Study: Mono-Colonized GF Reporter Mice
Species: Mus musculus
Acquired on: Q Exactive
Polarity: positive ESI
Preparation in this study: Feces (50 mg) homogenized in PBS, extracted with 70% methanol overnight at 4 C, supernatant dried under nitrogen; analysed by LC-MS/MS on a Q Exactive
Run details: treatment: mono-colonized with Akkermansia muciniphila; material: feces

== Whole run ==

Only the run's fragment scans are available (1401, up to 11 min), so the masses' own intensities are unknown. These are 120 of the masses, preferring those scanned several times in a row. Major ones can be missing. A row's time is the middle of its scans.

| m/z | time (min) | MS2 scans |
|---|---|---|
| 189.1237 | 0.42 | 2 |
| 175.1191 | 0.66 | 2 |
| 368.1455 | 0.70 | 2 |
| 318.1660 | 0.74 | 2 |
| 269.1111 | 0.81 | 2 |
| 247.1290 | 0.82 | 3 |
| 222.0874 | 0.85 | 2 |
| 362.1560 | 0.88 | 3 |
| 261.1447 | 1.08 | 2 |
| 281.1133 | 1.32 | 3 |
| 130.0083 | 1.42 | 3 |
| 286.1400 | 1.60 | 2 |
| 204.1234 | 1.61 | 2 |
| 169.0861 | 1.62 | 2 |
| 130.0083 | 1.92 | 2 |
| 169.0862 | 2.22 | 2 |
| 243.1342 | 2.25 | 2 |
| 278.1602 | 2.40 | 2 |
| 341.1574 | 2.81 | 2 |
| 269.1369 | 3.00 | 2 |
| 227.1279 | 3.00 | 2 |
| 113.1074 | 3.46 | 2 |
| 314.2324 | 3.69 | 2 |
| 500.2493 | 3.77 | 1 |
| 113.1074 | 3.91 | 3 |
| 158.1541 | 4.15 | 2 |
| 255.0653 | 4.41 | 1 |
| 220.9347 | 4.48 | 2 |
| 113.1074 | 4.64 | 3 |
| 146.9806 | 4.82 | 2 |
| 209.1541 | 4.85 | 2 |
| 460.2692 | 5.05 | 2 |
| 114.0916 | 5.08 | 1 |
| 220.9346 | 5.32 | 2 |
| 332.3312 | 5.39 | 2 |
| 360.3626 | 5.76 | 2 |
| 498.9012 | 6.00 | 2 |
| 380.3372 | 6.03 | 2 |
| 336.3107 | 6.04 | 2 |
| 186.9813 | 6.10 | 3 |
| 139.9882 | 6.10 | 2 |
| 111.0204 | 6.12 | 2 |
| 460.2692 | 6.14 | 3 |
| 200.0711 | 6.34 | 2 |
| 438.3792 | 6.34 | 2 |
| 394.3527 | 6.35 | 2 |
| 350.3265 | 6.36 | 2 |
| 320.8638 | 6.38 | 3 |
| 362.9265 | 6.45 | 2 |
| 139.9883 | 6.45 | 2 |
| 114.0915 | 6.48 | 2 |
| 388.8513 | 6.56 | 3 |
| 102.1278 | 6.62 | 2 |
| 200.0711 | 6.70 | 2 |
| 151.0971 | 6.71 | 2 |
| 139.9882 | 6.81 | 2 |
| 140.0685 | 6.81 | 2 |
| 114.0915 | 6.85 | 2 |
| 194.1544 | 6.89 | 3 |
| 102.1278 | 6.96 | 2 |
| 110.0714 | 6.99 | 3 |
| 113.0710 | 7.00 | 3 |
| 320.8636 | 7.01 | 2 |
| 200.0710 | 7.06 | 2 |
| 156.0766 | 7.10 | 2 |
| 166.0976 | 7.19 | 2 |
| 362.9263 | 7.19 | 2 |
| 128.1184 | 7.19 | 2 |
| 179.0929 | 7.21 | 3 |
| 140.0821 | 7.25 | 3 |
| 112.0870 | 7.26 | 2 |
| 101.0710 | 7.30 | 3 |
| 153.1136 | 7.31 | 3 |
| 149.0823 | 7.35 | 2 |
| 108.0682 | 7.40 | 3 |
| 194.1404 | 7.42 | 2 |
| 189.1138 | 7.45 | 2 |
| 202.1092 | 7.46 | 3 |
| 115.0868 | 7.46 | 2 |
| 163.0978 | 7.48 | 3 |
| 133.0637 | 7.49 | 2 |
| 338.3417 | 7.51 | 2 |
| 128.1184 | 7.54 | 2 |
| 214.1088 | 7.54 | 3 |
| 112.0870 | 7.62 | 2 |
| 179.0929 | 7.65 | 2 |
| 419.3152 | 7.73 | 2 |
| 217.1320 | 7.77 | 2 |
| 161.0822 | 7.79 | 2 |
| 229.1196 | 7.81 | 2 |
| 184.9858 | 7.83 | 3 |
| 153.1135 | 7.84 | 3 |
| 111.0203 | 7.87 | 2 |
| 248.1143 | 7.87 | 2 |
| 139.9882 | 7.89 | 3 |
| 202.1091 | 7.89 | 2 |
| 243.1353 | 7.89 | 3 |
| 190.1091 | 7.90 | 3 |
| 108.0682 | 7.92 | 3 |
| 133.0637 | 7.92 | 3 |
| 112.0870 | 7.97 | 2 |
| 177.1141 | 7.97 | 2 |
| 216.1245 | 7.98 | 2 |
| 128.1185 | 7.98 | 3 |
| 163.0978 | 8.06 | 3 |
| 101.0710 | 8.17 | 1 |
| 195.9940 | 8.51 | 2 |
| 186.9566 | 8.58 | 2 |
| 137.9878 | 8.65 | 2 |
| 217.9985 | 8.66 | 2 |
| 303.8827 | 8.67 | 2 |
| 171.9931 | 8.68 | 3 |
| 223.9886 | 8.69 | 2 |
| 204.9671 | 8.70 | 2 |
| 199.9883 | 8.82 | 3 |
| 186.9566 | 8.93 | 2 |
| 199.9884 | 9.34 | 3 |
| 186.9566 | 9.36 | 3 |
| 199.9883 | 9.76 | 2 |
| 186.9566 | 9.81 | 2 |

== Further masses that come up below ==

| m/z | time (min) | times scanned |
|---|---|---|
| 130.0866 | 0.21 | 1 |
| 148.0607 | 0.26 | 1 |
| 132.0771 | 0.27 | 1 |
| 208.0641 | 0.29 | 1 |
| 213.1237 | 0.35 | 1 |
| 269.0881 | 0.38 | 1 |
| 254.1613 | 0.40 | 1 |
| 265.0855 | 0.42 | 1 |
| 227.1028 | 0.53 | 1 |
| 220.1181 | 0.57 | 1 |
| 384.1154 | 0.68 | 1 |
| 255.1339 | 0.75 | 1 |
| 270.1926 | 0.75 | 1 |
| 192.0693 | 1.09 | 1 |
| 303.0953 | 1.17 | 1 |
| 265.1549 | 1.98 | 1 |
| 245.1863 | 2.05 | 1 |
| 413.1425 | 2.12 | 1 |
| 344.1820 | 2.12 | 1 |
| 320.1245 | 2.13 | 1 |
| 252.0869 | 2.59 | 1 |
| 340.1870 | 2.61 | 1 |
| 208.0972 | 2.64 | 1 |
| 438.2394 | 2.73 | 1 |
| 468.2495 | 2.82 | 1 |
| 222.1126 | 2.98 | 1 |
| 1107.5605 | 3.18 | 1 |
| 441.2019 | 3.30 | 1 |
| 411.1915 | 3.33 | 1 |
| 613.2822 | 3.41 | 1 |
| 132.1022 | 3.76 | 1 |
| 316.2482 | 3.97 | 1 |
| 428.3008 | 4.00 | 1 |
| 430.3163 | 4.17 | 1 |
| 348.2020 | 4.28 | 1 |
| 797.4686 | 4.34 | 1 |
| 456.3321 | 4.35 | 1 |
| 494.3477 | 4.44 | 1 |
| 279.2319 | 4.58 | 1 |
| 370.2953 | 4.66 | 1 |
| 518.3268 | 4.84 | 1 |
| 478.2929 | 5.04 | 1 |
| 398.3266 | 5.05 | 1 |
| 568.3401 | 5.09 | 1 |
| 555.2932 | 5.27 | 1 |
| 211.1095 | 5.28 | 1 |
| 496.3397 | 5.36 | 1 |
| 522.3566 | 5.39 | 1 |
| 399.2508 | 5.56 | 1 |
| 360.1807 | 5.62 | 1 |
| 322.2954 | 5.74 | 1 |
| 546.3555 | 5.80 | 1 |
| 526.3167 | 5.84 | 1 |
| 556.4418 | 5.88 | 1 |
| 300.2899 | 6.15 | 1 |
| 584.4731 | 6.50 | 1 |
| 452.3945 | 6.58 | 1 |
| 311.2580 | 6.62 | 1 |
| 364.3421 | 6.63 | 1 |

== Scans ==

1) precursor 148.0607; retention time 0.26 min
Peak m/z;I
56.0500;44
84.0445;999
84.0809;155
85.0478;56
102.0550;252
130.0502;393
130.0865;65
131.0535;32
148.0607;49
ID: Level 2: glutamic acid | C5H9NO4 | [M+H]+ | O=C(O)C(N)CCC(=O)O. (Organic acids and derivatives > Carboxylic acids and derivatives).
Peak formulas, by exact mass:
148.0607 precursor
130.0502 C5H8NO3+
102.0550 C4H8NO2+
84.0445 C4H6NO+
56.0500 C3H6N+

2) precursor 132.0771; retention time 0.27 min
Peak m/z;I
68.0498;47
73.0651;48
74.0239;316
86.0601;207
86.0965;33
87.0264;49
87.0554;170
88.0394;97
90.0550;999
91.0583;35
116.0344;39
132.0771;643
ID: Tentative: Creatine (C4H9N3O2, [M+H]+), CN(CC(=O)O)C(=N)N, or a close isomer. Compound class: Organic acids and derivatives > Carboxylic acids and derivatives.
Peak formulas, by exact mass:
132.0771 precursor
90.0550 C3H8NO2+
87.0554 C3H7N2O+

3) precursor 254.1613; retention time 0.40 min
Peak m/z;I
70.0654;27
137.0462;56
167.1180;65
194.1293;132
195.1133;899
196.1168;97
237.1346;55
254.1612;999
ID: [M+H]+ of C11H19N5O2; a weak lead is Verpacamide A, NC(N)=NCCCC1NC(=O)C2CCCN2C1=O or something close to it. Class: Carboxylic acids and derivatives.
Peak formulas, by exact mass:
254.1612 precursor
237.1346 C11H17N4O2+
195.1133 C10H15N2O2+
194.1293 C10H16N3O+
167.1180 C9H15N2O+
137.0462 C5H5N4O+

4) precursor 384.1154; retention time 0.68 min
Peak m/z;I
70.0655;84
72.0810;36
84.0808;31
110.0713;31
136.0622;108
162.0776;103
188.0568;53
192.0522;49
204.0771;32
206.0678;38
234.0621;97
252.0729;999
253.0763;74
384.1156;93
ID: [M+H]+ of S-N6-succinyladenosine (C14H17N5O8); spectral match. O=C(O)CC(Nc1ncnc2c1ncn2C1OC(CO)C(O)C1O)C(=O)O.
Peak formulas, by exact mass:
384.1156 precursor
252.0729 C9H10N5O4+
206.0678 C8H8N5O2+
192.0522 C7H6N5O2+
188.0568 C8H6N5O+
162.0776 C7H8N5+
136.0622 C5H6N5+ protonated adenine

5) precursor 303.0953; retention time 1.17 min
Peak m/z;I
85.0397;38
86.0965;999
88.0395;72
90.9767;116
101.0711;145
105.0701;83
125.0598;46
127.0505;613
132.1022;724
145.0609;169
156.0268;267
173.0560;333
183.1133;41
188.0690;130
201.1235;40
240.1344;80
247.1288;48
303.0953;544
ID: [M+Na]+ of C13H16N2O5; a weak lead is Asp-Phe, NC(CC(=O)O)C(=O)NC(Cc1ccccc1)C(=O)O or something close to it.
Peak formulas, by exact mass:
303.0953 precursor
188.0690 C9H11NNaO2+
183.1133 C9H15N2O2+
173.0560 C6H9N2O4+
156.0268 C4H7NNaO4+
145.0609 C5H9N2O3+
127.0505 C5H7N2O2+
125.0598 C7H9O2+
105.0701 C8H9+
101.0711 C4H9N2O+
88.0395 C3H6NO2+
86.0965 C5H12N+

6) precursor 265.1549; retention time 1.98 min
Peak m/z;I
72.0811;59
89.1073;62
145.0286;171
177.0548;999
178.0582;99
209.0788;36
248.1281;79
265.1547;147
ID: Neutral formula C14H20N2O3 ([M+H]+); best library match Feruloylputrescine, SMILES COc1cc(C=CC(=O)NCCCCN)ccc1O.
Peak formulas, by exact mass:
265.1547 precursor
248.1281 C14H18NO3+
177.0548 C10H9O3+ feruloyl acylium
145.0286 C9H5O2+
89.1073 C4H13N2+
72.0811 C4H10N+

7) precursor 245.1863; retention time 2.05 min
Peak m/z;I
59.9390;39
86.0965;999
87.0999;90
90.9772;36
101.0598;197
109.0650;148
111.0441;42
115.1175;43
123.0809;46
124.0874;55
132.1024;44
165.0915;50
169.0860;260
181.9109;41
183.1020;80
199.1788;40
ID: [M+H]+ of C12H24N2O3; a weak lead is H-Leu-Ile-OH, CCC(C)C(NC(=O)C(N)CC(C)C)C(=O)O or something close to it. Class: Carboxylic acids and derivatives. This scan alone may not settle the call.
Peak formulas, by exact mass:
132.1024 C6H14NO2+
123.0809 C8H11O+
111.0441 C6H7O2+
109.0650 C7H9O+
101.0598 C5H9O2+
86.0965 C5H12N+

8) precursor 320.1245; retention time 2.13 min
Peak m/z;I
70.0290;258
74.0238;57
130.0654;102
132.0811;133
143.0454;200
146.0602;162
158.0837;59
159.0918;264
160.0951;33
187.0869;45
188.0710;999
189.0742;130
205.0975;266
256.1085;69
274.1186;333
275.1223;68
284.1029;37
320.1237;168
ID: [M+H]+ of C15H17N3O5; a weak lead is NC(CC(=O)NC(Cc1c[nH]c2ccccc12)C(=O)O)C(=O)O or something close to it. Class: Carboxylic acids and derivatives.
Peak formulas, by exact mass:
320.1237 precursor
274.1186 C14H16N3O3+
256.1085 C14H14N3O2+
205.0975 C11H13N2O2+
188.0710 C11H10NO2+
187.0869 C11H11N2O+
159.0918 C10H11N2+
146.0602 C9H8NO+
143.0454 C5H7N2O3+
132.0811 C9H10N+
130.0654 C9H8N+
74.0238 C2H4NO2+
70.0290 C3H4NO+
Structure candidates for C15H17N3O5 [M+H]+, most likely first:
NC(CC(=O)NC(Cc1c[nH]c2ccccc12)C(=O)O)C(=O)O (40%)
aspartyltryptophan, NC(CC(=O)O)C(=O)NC(Cc1c[nH]c2ccccc12)C(=O)O (21%)
none of these (39%)

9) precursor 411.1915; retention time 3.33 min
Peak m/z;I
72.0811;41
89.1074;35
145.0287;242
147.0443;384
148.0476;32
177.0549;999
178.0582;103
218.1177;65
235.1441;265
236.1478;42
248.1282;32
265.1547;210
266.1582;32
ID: [M+H]+ of C23H26N2O5, probably COc1cc(C=CC(=O)NCCCCNC(=O)C=Cc2ccc(O)cc2)ccc1O.
Peak formulas, by exact mass:
265.1547 C14H21N2O3+
235.1441 C13H19N2O2+
218.1177 C13H16NO2+
177.0549 C10H9O3+ feruloyl acylium
147.0443 C9H7O2+ coumaroyl acylium
145.0287 C9H5O2+
72.0811 C4H10N+
Structure candidates for C23H26N2O5 [M+H]+, most likely first:
COc1cc(C=CC(=O)NCCCCNC(=O)C=Cc2ccc(O)cc2)ccc1O (72%)
Coumaroyl feruloylputrescine, COc1cc(C=CC(=O)N(CCCCN)C(=O)C=Cc2ccc(O)cc2)ccc1O (4%)
none of these (24%)

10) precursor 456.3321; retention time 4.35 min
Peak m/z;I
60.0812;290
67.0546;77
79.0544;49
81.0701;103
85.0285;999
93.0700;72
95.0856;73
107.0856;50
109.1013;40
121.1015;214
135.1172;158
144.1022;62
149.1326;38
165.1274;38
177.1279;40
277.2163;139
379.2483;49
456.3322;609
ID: Fragments are those of a acylcarnitine. Mass fits CAR 18:2;O2, C25H45NO6, as [M+H]+.
Peak formulas, by exact mass:
456.3322 precursor
379.2483 C22H35O5+
277.2163 C18H29O2+
144.1022 C7H14NO2+
135.1172 C10H15+
121.1015 C9H13+
107.0856 C8H11+
95.0856 C7H11+
93.0700 C7H9+
85.0285 C4H5O2+
81.0701 C6H9+
79.0544 C6H7+
67.0546 C5H7+
60.0812 C3H10N+

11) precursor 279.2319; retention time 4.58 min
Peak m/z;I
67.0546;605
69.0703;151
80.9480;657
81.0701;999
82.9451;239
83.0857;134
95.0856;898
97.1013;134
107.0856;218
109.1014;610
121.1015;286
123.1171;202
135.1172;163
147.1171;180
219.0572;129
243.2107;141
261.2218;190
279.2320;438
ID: A weak lead: FA 18:2;O, C18H32O3, [M+H-H2O]+.
Peak formulas, by exact mass:
279.2320 precursor
261.2218 C18H29O+
243.2107 C18H27+
147.1171 C11H15+
135.1172 C10H15+
123.1171 C9H15+
121.1015 C9H13+
109.1014 C8H13+
107.0856 C8H11+
97.1013 C7H13+
95.0856 C7H11+
83.0857 C6H11+
81.0701 C6H9+
69.0703 C5H9+
67.0546 C5H7+

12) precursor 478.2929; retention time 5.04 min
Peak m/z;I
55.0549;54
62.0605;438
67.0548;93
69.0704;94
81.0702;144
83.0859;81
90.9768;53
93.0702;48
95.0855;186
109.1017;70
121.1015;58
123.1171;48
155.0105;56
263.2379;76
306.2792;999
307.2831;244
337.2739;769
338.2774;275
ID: Fragments are those of a lysophosphatidylethanolamine. Mass fits LPE 18:2, C23H44NO7P, as [M+H]+. Double-bond position and branching are not determined.
Peak formulas, by exact mass:
337.2739 C21H37O3+
306.2792 C20H36NO+
263.2379 C18H31O+
155.0105 C3H8O5P+
123.1171 C9H15+
121.1015 C9H13+
109.1017 C8H13+
95.0855 C7H11+
93.0702 C7H9+
83.0859 C6H11+
81.0702 C6H9+
69.0704 C5H9+
67.0548 C5H7+
62.0605 C2H8NO+
55.0549 C4H7+

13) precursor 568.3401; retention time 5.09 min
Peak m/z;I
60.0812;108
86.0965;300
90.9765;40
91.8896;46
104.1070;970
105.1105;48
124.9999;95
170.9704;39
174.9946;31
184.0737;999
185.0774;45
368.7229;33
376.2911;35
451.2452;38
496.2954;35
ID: LPC 22:6, C30H50NO7P, [M+H]+; lysophosphatidylcholine by its class-specific fragments.
Peak formulas, by exact mass:
184.0737 C5H15NO4P+
124.9999 C2H6O4P+
104.1070 C5H14NO+
86.0965 C5H12N+
60.0812 C3H10N+

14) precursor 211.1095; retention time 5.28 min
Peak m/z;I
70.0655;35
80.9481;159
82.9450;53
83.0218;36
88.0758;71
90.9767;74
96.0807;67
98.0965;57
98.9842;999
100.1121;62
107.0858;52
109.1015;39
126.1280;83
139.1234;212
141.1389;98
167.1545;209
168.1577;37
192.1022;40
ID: [M+H]+ of C8H19O4P; a weak lead is Di-n-butyl phosphate, CCCCOP(=O)(O)OCCCC or something close to it. Class: Organic phosphoric acids and derivatives.
Peak formulas, by exact mass:
107.0858 C8H11+
98.9842 H4O4P+
Structure candidates for C8H19O4P [M+H]+, most likely first:
Di-n-butyl phosphate, CCCCOP(=O)(O)OCCCC (41%)
2-Ethylhexyl dihydrogen phosphate, CCCCC(CC)COP(=O)(O)O (8%)
Octyl dihydrogen phosphate, CCCCCCCCOP(=O)(O)O (6%)
none of these (45%)

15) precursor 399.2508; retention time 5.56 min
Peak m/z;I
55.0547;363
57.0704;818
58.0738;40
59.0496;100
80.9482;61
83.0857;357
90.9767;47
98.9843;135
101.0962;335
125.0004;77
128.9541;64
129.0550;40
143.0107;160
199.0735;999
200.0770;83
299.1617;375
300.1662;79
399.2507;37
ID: Tri(butoxyethyl)phosphate, CCCCOCCOP(=O)(OCCOCCCC)OCCOCCCC; C18H39O7P, [M+H]+. No standard was run. Class: Organic phosphoric acids and derivatives.
Peak formulas, by exact mass:
399.2507 precursor
299.1617 C12H28O6P+
199.0735 C6H16O5P+
143.0107 C2H8O5P+
125.0004 C2H6O4P+
101.0962 C6H13O+
98.9843 H4O4P+
83.0857 C6H11+
59.0496 C3H7O+
57.0704 C4H9+
55.0547 C4H7+
Structure candidates for C18H39O7P [M+H]+, most likely first:
Tri(butoxyethyl)phosphate, CCCCOCCOP(=O)(OCCOCCCC)OCCOCCCC (96%)
none of these (4%)

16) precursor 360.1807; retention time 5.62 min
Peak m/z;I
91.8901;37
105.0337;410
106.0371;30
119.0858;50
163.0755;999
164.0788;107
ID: [M+NH4]+ of C20H22O5; best candidate, uncertain: Di(propylene glycol) dibenzoate, CC(COCC(C)OC(=O)c1ccccc1)OC(=O)c1ccccc1. Class: Benzene and substituted derivatives.
Peak formulas, by exact mass:
163.0755 C10H11O2+
119.0858 C9H11+
105.0337 C7H5O+
Structure candidates for C20H22O5 [M+NH4]+, most likely first:
Di(propylene glycol) dibenzoate, CC(COCC(C)OC(=O)c1ccccc1)OC(=O)c1ccccc1 (62%)
2-(2-benzoyloxypropoxy)propyl benzoate, CC(COC(=O)c1ccccc1)OCC(C)OC(=O)c1ccccc1 (14%)
2-(1-benzoyloxypropan-2-yloxy)propyl benzoate, CC(COC(=O)c1ccccc1)OC(C)COC(=O)c1ccccc1 (6%)
3-(3-benzoyloxypropoxy)propyl benzoate, O=C(OCCCOCCCOC(=O)c1ccccc1)c1ccccc1 (4%)
none of these (14%)

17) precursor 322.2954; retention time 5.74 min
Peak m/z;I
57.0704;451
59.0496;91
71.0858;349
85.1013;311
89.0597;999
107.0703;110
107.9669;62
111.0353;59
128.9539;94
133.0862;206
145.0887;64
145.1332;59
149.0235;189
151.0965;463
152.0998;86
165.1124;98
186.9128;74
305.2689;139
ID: [M+NH4]+ of C17H36O4; probably 2-[2-(2-undecoxyethoxy)ethoxy]ethanol, CCCCCCCCCCCOCCOCCOCCO or a near isomer. Class: Organooxygen compounds.
Peak formulas, by exact mass:
305.2689 C17H37O4+
165.1124 C7H17O4+
151.0965 C6H15O4+
107.0703 C4H11O3+
85.1013 C6H13+
71.0858 C5H11+
59.0496 C3H7O+
57.0704 C4H9+

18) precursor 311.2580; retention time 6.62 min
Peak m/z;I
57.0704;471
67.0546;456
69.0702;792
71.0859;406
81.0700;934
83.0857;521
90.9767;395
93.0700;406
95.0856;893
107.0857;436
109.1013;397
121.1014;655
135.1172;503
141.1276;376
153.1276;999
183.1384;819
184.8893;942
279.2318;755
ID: A weak lead: FA 18:2;O methyl ester, C19H34O3, [M+H]+.
Peak formulas, by exact mass:
279.2318 C18H31O2+
183.1384 C11H19O2+
153.1276 C10H17O+
141.1276 C9H17O+
135.1172 C10H15+
121.1014 C9H13+
109.1013 C8H13+
107.0857 C8H11+
95.0856 C7H11+
93.0700 C7H9+
83.0857 C6H11+
81.0700 C6H9+
71.0859 C5H11+
69.0702 C5H9+
67.0546 C5H7+
57.0704 C4H9+

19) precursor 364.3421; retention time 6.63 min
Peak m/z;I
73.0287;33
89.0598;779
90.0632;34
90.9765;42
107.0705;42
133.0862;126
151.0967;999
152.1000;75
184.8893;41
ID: [M+NH4]+ of C20H42O4; a weak lead is 2-[2-(2-tetradecoxyethoxy)ethoxy]ethanol, CCCCCCCCCCCCCCOCCOCCOCCO or something close to it.
Peak formulas, by exact mass:
151.0967 C6H15O4+
107.0705 C4H11O3+

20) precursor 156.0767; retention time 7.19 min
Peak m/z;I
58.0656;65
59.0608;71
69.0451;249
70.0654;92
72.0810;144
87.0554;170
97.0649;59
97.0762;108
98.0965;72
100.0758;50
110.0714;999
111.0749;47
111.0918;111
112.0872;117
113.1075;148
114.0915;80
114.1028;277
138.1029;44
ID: [M+H]+ of C6H9N3O2; best candidate, uncertain: histidine, NC(Cc1c[nH]cn1)C(=O)O.
Peak formulas, by exact mass:
112.0872 C5H10N3+
110.0714 C5H8N3+
100.0758 C5H10NO+
97.0762 C5H9N2+
87.0554 C3H7N2O+
72.0810 C4H10N+
70.0654 C4H8N+
69.0451 C3H5N2+
59.0608 C2H7N2+
58.0656 C3H8N+
Structure candidates for C6H9N3O2 [M+H]+, most likely first:
histidine, NC(Cc1c[nH]cn1)C(=O)O (63%)
none of these (37%)

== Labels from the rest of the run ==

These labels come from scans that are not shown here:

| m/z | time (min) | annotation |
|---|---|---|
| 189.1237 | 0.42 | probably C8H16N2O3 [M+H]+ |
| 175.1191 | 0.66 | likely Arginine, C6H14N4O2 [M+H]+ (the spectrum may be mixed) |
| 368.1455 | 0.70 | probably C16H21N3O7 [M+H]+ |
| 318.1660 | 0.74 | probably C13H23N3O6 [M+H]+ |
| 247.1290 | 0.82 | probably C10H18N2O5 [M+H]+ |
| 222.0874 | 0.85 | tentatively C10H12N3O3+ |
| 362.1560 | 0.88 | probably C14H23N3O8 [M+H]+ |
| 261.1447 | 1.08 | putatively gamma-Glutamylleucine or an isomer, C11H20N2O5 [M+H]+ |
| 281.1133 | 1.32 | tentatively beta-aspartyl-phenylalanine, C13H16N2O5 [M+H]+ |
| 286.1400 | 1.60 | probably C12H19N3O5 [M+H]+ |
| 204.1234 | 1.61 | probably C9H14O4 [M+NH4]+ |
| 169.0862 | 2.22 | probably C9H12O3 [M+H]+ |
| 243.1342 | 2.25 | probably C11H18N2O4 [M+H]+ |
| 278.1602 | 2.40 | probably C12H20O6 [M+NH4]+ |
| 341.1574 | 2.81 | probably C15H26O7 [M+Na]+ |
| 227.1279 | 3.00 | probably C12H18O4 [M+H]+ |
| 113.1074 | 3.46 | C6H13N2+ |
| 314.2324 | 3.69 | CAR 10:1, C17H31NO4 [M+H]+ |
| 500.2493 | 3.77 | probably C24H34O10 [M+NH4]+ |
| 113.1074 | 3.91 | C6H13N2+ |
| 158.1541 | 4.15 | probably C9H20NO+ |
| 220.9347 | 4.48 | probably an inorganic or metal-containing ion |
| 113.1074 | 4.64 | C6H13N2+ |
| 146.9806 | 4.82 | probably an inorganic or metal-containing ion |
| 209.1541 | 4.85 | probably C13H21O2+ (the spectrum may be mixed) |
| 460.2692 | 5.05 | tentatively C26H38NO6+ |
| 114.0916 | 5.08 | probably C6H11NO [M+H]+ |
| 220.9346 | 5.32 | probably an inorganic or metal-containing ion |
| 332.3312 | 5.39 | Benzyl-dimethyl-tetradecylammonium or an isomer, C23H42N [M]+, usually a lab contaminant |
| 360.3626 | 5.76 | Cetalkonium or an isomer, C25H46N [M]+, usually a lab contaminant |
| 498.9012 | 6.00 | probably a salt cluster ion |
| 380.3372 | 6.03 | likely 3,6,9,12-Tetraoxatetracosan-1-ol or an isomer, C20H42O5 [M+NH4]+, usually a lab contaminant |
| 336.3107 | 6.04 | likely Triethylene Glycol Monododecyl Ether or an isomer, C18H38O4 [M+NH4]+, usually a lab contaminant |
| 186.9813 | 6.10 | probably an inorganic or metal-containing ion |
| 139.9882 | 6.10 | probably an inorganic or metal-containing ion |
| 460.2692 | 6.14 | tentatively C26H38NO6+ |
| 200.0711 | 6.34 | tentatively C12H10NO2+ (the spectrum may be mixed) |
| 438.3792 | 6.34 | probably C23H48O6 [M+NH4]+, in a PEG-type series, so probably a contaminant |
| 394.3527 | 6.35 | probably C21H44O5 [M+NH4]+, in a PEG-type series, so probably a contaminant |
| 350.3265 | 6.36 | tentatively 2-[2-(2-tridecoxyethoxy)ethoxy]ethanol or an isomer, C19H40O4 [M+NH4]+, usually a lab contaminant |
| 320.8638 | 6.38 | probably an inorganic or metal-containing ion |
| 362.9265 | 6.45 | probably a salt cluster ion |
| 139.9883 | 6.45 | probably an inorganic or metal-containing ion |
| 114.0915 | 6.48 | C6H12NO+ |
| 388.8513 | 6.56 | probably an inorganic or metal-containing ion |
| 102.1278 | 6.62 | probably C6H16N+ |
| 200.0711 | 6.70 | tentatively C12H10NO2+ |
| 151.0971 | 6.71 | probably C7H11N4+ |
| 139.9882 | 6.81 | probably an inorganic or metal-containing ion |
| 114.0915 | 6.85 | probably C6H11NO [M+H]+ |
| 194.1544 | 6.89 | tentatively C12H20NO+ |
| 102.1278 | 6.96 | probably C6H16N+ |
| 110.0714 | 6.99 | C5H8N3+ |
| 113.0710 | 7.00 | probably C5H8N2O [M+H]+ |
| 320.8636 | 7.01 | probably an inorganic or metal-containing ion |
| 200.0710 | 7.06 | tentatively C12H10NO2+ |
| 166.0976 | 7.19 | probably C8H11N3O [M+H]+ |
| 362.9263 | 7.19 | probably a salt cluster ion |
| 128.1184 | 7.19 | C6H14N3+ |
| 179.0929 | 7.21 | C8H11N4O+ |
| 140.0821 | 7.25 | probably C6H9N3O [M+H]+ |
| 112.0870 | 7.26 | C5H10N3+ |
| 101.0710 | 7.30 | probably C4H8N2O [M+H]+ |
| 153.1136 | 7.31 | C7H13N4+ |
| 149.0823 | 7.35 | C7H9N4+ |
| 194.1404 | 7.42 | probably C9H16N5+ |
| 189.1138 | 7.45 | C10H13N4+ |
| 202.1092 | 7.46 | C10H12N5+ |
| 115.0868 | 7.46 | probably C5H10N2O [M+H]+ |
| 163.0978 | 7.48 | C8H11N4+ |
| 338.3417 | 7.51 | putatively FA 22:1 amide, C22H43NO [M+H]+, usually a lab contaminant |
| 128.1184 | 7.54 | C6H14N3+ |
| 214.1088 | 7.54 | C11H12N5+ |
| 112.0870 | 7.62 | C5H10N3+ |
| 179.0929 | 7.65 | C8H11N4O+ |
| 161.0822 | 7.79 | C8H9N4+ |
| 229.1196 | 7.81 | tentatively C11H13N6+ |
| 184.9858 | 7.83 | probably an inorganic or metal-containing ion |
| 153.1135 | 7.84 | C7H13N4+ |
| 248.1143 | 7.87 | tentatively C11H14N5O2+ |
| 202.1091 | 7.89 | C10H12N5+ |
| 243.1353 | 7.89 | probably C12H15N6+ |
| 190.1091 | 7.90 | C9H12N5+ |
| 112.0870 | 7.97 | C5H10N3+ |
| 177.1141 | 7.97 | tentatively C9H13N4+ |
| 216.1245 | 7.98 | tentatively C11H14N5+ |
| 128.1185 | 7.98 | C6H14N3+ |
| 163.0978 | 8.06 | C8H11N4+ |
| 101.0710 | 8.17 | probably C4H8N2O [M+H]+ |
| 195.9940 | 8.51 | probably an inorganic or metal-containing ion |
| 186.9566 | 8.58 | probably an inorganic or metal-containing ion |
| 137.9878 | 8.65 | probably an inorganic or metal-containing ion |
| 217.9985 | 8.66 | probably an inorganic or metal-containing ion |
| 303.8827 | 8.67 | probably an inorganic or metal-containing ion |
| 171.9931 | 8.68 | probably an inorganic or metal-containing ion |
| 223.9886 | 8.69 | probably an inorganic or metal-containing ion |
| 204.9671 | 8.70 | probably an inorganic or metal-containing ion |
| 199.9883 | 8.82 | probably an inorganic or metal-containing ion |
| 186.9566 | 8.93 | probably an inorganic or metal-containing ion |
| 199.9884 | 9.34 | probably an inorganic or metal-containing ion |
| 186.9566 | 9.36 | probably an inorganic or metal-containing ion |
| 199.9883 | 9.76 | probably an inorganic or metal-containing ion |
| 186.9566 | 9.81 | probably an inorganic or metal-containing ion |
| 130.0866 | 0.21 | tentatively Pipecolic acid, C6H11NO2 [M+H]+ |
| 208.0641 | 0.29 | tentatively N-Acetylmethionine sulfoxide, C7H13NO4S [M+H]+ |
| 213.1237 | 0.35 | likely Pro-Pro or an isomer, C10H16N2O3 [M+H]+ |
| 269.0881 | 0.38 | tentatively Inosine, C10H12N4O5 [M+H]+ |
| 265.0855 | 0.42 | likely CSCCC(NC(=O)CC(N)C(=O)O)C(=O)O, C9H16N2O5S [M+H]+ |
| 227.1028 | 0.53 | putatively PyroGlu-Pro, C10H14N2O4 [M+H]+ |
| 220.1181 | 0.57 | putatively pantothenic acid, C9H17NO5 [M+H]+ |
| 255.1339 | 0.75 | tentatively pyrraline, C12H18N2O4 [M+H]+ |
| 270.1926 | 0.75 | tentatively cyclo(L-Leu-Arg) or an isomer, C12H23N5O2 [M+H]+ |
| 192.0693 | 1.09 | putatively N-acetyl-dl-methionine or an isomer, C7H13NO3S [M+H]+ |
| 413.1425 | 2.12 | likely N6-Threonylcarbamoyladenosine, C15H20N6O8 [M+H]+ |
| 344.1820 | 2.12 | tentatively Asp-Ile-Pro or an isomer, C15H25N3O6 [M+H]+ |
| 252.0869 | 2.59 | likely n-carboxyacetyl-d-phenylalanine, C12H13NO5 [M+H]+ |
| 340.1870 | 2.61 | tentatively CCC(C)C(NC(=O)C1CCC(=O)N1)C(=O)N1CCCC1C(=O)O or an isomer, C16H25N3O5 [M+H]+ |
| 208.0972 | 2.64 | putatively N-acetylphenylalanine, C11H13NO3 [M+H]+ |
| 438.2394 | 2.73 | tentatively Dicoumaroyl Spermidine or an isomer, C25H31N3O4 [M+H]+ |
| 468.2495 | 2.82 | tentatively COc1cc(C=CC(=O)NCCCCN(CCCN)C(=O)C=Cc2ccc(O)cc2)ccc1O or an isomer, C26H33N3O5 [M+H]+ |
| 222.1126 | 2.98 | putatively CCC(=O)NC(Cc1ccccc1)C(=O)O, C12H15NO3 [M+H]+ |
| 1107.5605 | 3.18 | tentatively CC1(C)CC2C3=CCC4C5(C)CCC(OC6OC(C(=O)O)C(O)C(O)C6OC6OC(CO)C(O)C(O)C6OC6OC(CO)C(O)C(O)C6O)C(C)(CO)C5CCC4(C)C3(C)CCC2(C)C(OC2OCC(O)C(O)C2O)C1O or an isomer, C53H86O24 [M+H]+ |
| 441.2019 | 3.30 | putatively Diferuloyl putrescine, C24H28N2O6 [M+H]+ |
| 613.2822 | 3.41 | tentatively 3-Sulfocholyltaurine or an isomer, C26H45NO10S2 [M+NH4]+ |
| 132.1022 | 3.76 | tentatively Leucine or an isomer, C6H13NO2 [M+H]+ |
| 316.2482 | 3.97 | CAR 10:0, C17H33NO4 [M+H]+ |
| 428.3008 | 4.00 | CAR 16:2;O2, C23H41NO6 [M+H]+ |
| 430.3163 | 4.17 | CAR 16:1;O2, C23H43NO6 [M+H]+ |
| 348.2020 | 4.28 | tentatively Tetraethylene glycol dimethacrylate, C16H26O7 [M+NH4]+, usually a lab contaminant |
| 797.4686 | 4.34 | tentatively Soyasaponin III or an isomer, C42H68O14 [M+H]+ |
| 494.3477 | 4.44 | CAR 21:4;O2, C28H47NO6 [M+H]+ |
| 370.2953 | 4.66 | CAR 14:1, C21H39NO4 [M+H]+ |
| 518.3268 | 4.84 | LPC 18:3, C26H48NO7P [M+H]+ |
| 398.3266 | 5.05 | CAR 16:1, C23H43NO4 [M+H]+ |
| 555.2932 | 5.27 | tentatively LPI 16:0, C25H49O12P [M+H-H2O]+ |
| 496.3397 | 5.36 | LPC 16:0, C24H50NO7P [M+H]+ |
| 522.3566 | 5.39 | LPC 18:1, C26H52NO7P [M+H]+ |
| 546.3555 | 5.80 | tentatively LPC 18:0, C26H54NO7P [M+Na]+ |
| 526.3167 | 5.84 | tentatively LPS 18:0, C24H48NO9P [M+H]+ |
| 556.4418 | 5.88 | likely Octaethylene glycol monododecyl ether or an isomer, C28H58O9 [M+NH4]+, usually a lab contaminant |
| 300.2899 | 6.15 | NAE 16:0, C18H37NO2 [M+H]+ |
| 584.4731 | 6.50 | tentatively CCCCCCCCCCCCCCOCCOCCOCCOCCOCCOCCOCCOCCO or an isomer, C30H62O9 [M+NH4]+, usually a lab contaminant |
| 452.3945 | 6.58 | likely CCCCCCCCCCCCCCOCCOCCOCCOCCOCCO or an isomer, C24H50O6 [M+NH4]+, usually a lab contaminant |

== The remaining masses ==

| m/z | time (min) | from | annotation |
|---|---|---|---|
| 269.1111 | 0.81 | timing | probably [M+Na]+ of the molecule that gives 247.1290 (C10H18N2O5) |
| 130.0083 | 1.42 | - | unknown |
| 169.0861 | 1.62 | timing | probably [M+H-H2O]+ of the molecule that gives 204.1234 (C9H14O4) |
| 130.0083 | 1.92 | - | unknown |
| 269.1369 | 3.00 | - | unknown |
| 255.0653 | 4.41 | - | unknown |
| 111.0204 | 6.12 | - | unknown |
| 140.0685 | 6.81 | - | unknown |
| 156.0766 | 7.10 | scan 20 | tentatively histidine, C6H9N3O2 [M+H]+ |
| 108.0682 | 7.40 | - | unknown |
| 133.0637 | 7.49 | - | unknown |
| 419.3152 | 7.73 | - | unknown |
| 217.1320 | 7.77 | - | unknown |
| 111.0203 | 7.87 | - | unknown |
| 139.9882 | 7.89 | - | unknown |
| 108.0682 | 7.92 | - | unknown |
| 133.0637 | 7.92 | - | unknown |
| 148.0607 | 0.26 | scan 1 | putatively glutamic acid, C5H9NO4 [M+H]+ |
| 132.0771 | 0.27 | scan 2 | tentatively Creatine or an isomer, C4H9N3O2 [M+H]+ |
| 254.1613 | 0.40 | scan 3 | tentatively Verpacamide A or an isomer, C11H19N5O2 [M+H]+ |
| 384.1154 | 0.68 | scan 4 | putatively S-N6-succinyladenosine, C14H17N5O8 [M+H]+ |
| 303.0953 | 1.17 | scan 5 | tentatively Asp-Phe or an isomer, C13H16N2O5 [M+Na]+ |
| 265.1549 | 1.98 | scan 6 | putatively Feruloylputrescine, C14H20N2O3 [M+H]+ |
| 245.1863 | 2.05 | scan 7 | tentatively H-Leu-Ile-OH or an isomer, C12H24N2O3 [M+H]+ |
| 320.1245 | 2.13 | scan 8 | tentatively NC(CC(=O)NC(Cc1c[nH]c2ccccc12)C(=O)O)C(=O)O or an isomer, C15H17N3O5 [M+H]+ |
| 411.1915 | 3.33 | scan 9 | likely COc1cc(C=CC(=O)NCCCCNC(=O)C=Cc2ccc(O)cc2)ccc1O, C23H26N2O5 [M+H]+ |
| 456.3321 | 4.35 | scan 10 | CAR 18:2;O2, C25H45NO6 [M+H]+ |
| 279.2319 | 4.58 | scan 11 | tentatively FA 18:2;O, C18H32O3 [M+H-H2O]+ |
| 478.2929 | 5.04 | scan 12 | LPE 18:2, C23H44NO7P [M+H]+ |
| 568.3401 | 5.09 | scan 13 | LPC 22:6, C30H50NO7P [M+H]+ |
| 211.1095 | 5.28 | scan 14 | tentatively Di-n-butyl phosphate or an isomer, C8H19O4P [M+H]+, usually a lab contaminant |
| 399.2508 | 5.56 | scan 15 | Tri(butoxyethyl)phosphate, C18H39O7P [M+H]+, usually a lab contaminant |
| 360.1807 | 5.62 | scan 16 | tentatively Di(propylene glycol) dibenzoate, C20H22O5 [M+NH4]+, usually a lab contaminant |
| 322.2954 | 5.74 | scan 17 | likely 2-[2-(2-undecoxyethoxy)ethoxy]ethanol or an isomer, C17H36O4 [M+NH4]+, usually a lab contaminant |
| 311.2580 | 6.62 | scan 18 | tentatively FA 18:2;O methyl ester, C19H34O3 [M+H]+ |
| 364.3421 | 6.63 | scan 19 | tentatively 2-[2-(2-tetradecoxyethoxy)ethoxy]ethanol or an isomer, C20H42O4 [M+NH4]+, usually a lab contaminant |

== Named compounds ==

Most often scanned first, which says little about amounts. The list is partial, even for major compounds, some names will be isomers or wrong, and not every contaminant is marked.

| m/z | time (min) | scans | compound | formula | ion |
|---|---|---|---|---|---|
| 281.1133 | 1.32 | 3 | tentatively beta-aspartyl-phenylalanine | C13H16N2O5 | [M+H]+ |
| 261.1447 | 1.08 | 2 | putatively gamma-Glutamylleucine or an isomer | C11H20N2O5 | [M+H]+ |
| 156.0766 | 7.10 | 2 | tentatively histidine | C6H9N3O2 | [M+H]+ |
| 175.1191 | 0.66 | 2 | likely Arginine (the spectrum may be mixed) | C6H14N4O2 | [M+H]+ |
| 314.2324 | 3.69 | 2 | CAR 10:1 | C17H31NO4 | [M+H]+ |
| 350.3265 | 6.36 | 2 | tentatively 2-[2-(2-tridecoxyethoxy)ethoxy]ethanol or an isomer, usually a lab contaminant | C19H40O4 | [M+NH4]+ |
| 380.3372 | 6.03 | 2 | likely 3,6,9,12-Tetraoxatetracosan-1-ol or an isomer, usually a lab contaminant | C20H42O5 | [M+NH4]+ |
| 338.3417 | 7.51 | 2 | putatively FA 22:1 amide, usually a lab contaminant | C22H43NO | [M+H]+ |
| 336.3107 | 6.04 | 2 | likely Triethylene Glycol Monododecyl Ether or an isomer, usually a lab contaminant | C18H38O4 | [M+NH4]+ |
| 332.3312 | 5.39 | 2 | Benzyl-dimethyl-tetradecylammonium or an isomer, usually a lab contaminant | C23H42N | [M]+ |
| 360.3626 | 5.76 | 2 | Cetalkonium or an isomer, usually a lab contaminant | C25H46N | [M]+ |
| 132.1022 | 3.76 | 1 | tentatively Leucine or an isomer | C6H13NO2 | [M+H]+ |
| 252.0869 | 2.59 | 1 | likely n-carboxyacetyl-d-phenylalanine | C12H13NO5 | [M+H]+ |
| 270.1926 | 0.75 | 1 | tentatively cyclo(L-Leu-Arg) or an isomer | C12H23N5O2 | [M+H]+ |
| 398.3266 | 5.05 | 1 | CAR 16:1 | C23H43NO4 | [M+H]+ |
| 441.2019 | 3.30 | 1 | putatively Diferuloyl putrescine | C24H28N2O6 | [M+H]+ |
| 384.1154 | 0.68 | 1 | putatively S-N6-succinyladenosine | C14H17N5O8 | [M+H]+ |
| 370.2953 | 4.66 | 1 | CAR 14:1 | C21H39NO4 | [M+H]+ |
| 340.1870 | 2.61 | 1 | tentatively CCC(C)C(NC(=O)C1CCC(=O)N1)C(=O)N1CCCC1C(=O)O or an isomer | C16H25N3O5 | [M+H]+ |
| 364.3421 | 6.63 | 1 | tentatively 2-[2-(2-tetradecoxyethoxy)ethoxy]ethanol or an isomer, usually a lab contaminant | C20H42O4 | [M+NH4]+ |
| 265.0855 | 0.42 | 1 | likely CSCCC(NC(=O)CC(N)C(=O)O)C(=O)O | C9H16N2O5S | [M+H]+ |
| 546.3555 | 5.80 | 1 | tentatively LPC 18:0 | C26H54NO7P | [M+Na]+ |
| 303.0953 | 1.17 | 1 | tentatively Asp-Phe or an isomer | C13H16N2O5 | [M+Na]+ |
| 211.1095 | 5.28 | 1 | tentatively Di-n-butyl phosphate or an isomer, usually a lab contaminant | C8H19O4P | [M+H]+ |
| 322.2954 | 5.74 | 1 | likely 2-[2-(2-undecoxyethoxy)ethoxy]ethanol or an isomer, usually a lab contaminant | C17H36O4 | [M+NH4]+ |
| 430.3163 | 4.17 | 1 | CAR 16:1;O2 | C23H43NO6 | [M+H]+ |
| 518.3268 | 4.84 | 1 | LPC 18:3 | C26H48NO7P | [M+H]+ |
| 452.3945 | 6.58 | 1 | likely CCCCCCCCCCCCCCOCCOCCOCCOCCOCCO or an isomer, usually a lab contaminant | C24H50O6 | [M+NH4]+ |
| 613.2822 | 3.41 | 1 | tentatively 3-Sulfocholyltaurine or an isomer | C26H45NO10S2 | [M+NH4]+ |
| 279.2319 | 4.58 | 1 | tentatively FA 18:2;O | C18H32O3 | [M+H-H2O]+ |
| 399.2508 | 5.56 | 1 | Tri(butoxyethyl)phosphate, usually a lab contaminant | C18H39O7P | [M+H]+ |
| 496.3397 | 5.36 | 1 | LPC 16:0 | C24H50NO7P | [M+H]+ |
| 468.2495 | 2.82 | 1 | tentatively COc1cc(C=CC(=O)NCCCCN(CCCN)C(=O)C=Cc2ccc(O)cc2)ccc1O or an isomer | C26H33N3O5 | [M+H]+ |
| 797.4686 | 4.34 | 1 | tentatively Soyasaponin III or an isomer | C42H68O14 | [M+H]+ |
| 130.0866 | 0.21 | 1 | tentatively Pipecolic acid | C6H11NO2 | [M+H]+ |
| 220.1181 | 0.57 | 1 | putatively pantothenic acid | C9H17NO5 | [M+H]+ |
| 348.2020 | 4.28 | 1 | tentatively Tetraethylene glycol dimethacrylate, usually a lab contaminant | C16H26O7 | [M+NH4]+ |
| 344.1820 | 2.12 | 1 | tentatively Asp-Ile-Pro or an isomer | C15H25N3O6 | [M+H]+ |
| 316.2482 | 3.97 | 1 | CAR 10:0 | C17H33NO4 | [M+H]+ |
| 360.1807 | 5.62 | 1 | tentatively Di(propylene glycol) dibenzoate, usually a lab contaminant | C20H22O5 | [M+NH4]+ |
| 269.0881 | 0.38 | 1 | tentatively Inosine | C10H12N4O5 | [M+H]+ |
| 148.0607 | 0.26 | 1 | putatively glutamic acid | C5H9NO4 | [M+H]+ |
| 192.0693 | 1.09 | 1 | putatively N-acetyl-dl-methionine or an isomer | C7H13NO3S | [M+H]+ |
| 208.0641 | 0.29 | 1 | tentatively N-Acetylmethionine sulfoxide | C7H13NO4S | [M+H]+ |
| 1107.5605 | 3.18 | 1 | tentatively CC1(C)CC2C3=CCC4C5(C)CCC(OC6OC(C(=O)O)C(O)C(O)C6OC6OC(CO)C(O)C(O)C6OC6OC(CO)C(O)C(O)C6O)C(C)(CO)C5CCC4(C)C3(C)CCC2(C)C(OC2OCC(O)C(O)C2O)C1O or an isomer | C53H86O24 | [M+H]+ |
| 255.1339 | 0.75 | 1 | tentatively pyrraline | C12H18N2O4 | [M+H]+ |
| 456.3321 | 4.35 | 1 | CAR 18:2;O2 | C25H45NO6 | [M+H]+ |
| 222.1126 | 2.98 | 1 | putatively CCC(=O)NC(Cc1ccccc1)C(=O)O | C12H15NO3 | [M+H]+ |
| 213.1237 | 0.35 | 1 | likely Pro-Pro or an isomer | C10H16N2O3 | [M+H]+ |
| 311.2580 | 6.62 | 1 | tentatively FA 18:2;O methyl ester | C19H34O3 | [M+H]+ |
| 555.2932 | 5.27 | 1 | tentatively LPI 16:0 | C25H49O12P | [M+H-H2O]+ |
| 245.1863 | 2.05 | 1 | tentatively H-Leu-Ile-OH or an isomer | C12H24N2O3 | [M+H]+ |
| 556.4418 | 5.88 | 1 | likely Octaethylene glycol monododecyl ether or an isomer, usually a lab contaminant | C28H58O9 | [M+NH4]+ |
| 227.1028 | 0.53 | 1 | putatively PyroGlu-Pro | C10H14N2O4 | [M+H]+ |
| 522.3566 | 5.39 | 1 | LPC 18:1 | C26H52NO7P | [M+H]+ |
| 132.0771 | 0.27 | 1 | tentatively Creatine or an isomer | C4H9N3O2 | [M+H]+ |
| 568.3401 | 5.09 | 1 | LPC 22:6 | C30H50NO7P | [M+H]+ |
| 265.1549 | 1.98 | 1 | putatively Feruloylputrescine | C14H20N2O3 | [M+H]+ |
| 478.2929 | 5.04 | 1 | LPE 18:2 | C23H44NO7P | [M+H]+ |
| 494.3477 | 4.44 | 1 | CAR 21:4;O2 | C28H47NO6 | [M+H]+ |
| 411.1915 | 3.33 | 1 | likely COc1cc(C=CC(=O)NCCCCNC(=O)C=Cc2ccc(O)cc2)ccc1O | C23H26N2O5 | [M+H]+ |
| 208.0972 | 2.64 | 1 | putatively N-acetylphenylalanine | C11H13NO3 | [M+H]+ |
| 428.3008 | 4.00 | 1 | CAR 16:2;O2 | C23H41NO6 | [M+H]+ |
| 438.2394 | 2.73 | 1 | tentatively Dicoumaroyl Spermidine or an isomer | C25H31N3O4 | [M+H]+ |
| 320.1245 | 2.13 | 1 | tentatively NC(CC(=O)NC(Cc1c[nH]c2ccccc12)C(=O)O)C(=O)O or an isomer | C15H17N3O5 | [M+H]+ |
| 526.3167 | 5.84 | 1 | tentatively LPS 18:0 | C24H48NO9P | [M+H]+ |
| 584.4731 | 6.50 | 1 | tentatively CCCCCCCCCCCCCCOCCOCCOCCOCCOCCOCCOCCOCCO or an isomer, usually a lab contaminant | C30H62O9 | [M+NH4]+ |
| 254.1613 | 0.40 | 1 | tentatively Verpacamide A or an isomer | C11H19N5O2 | [M+H]+ |
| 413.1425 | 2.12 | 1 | likely N6-Threonylcarbamoyladenosine | C15H20N6O8 | [M+H]+ |
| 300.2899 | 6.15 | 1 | NAE 16:0 | C18H37NO2 | [M+H]+ |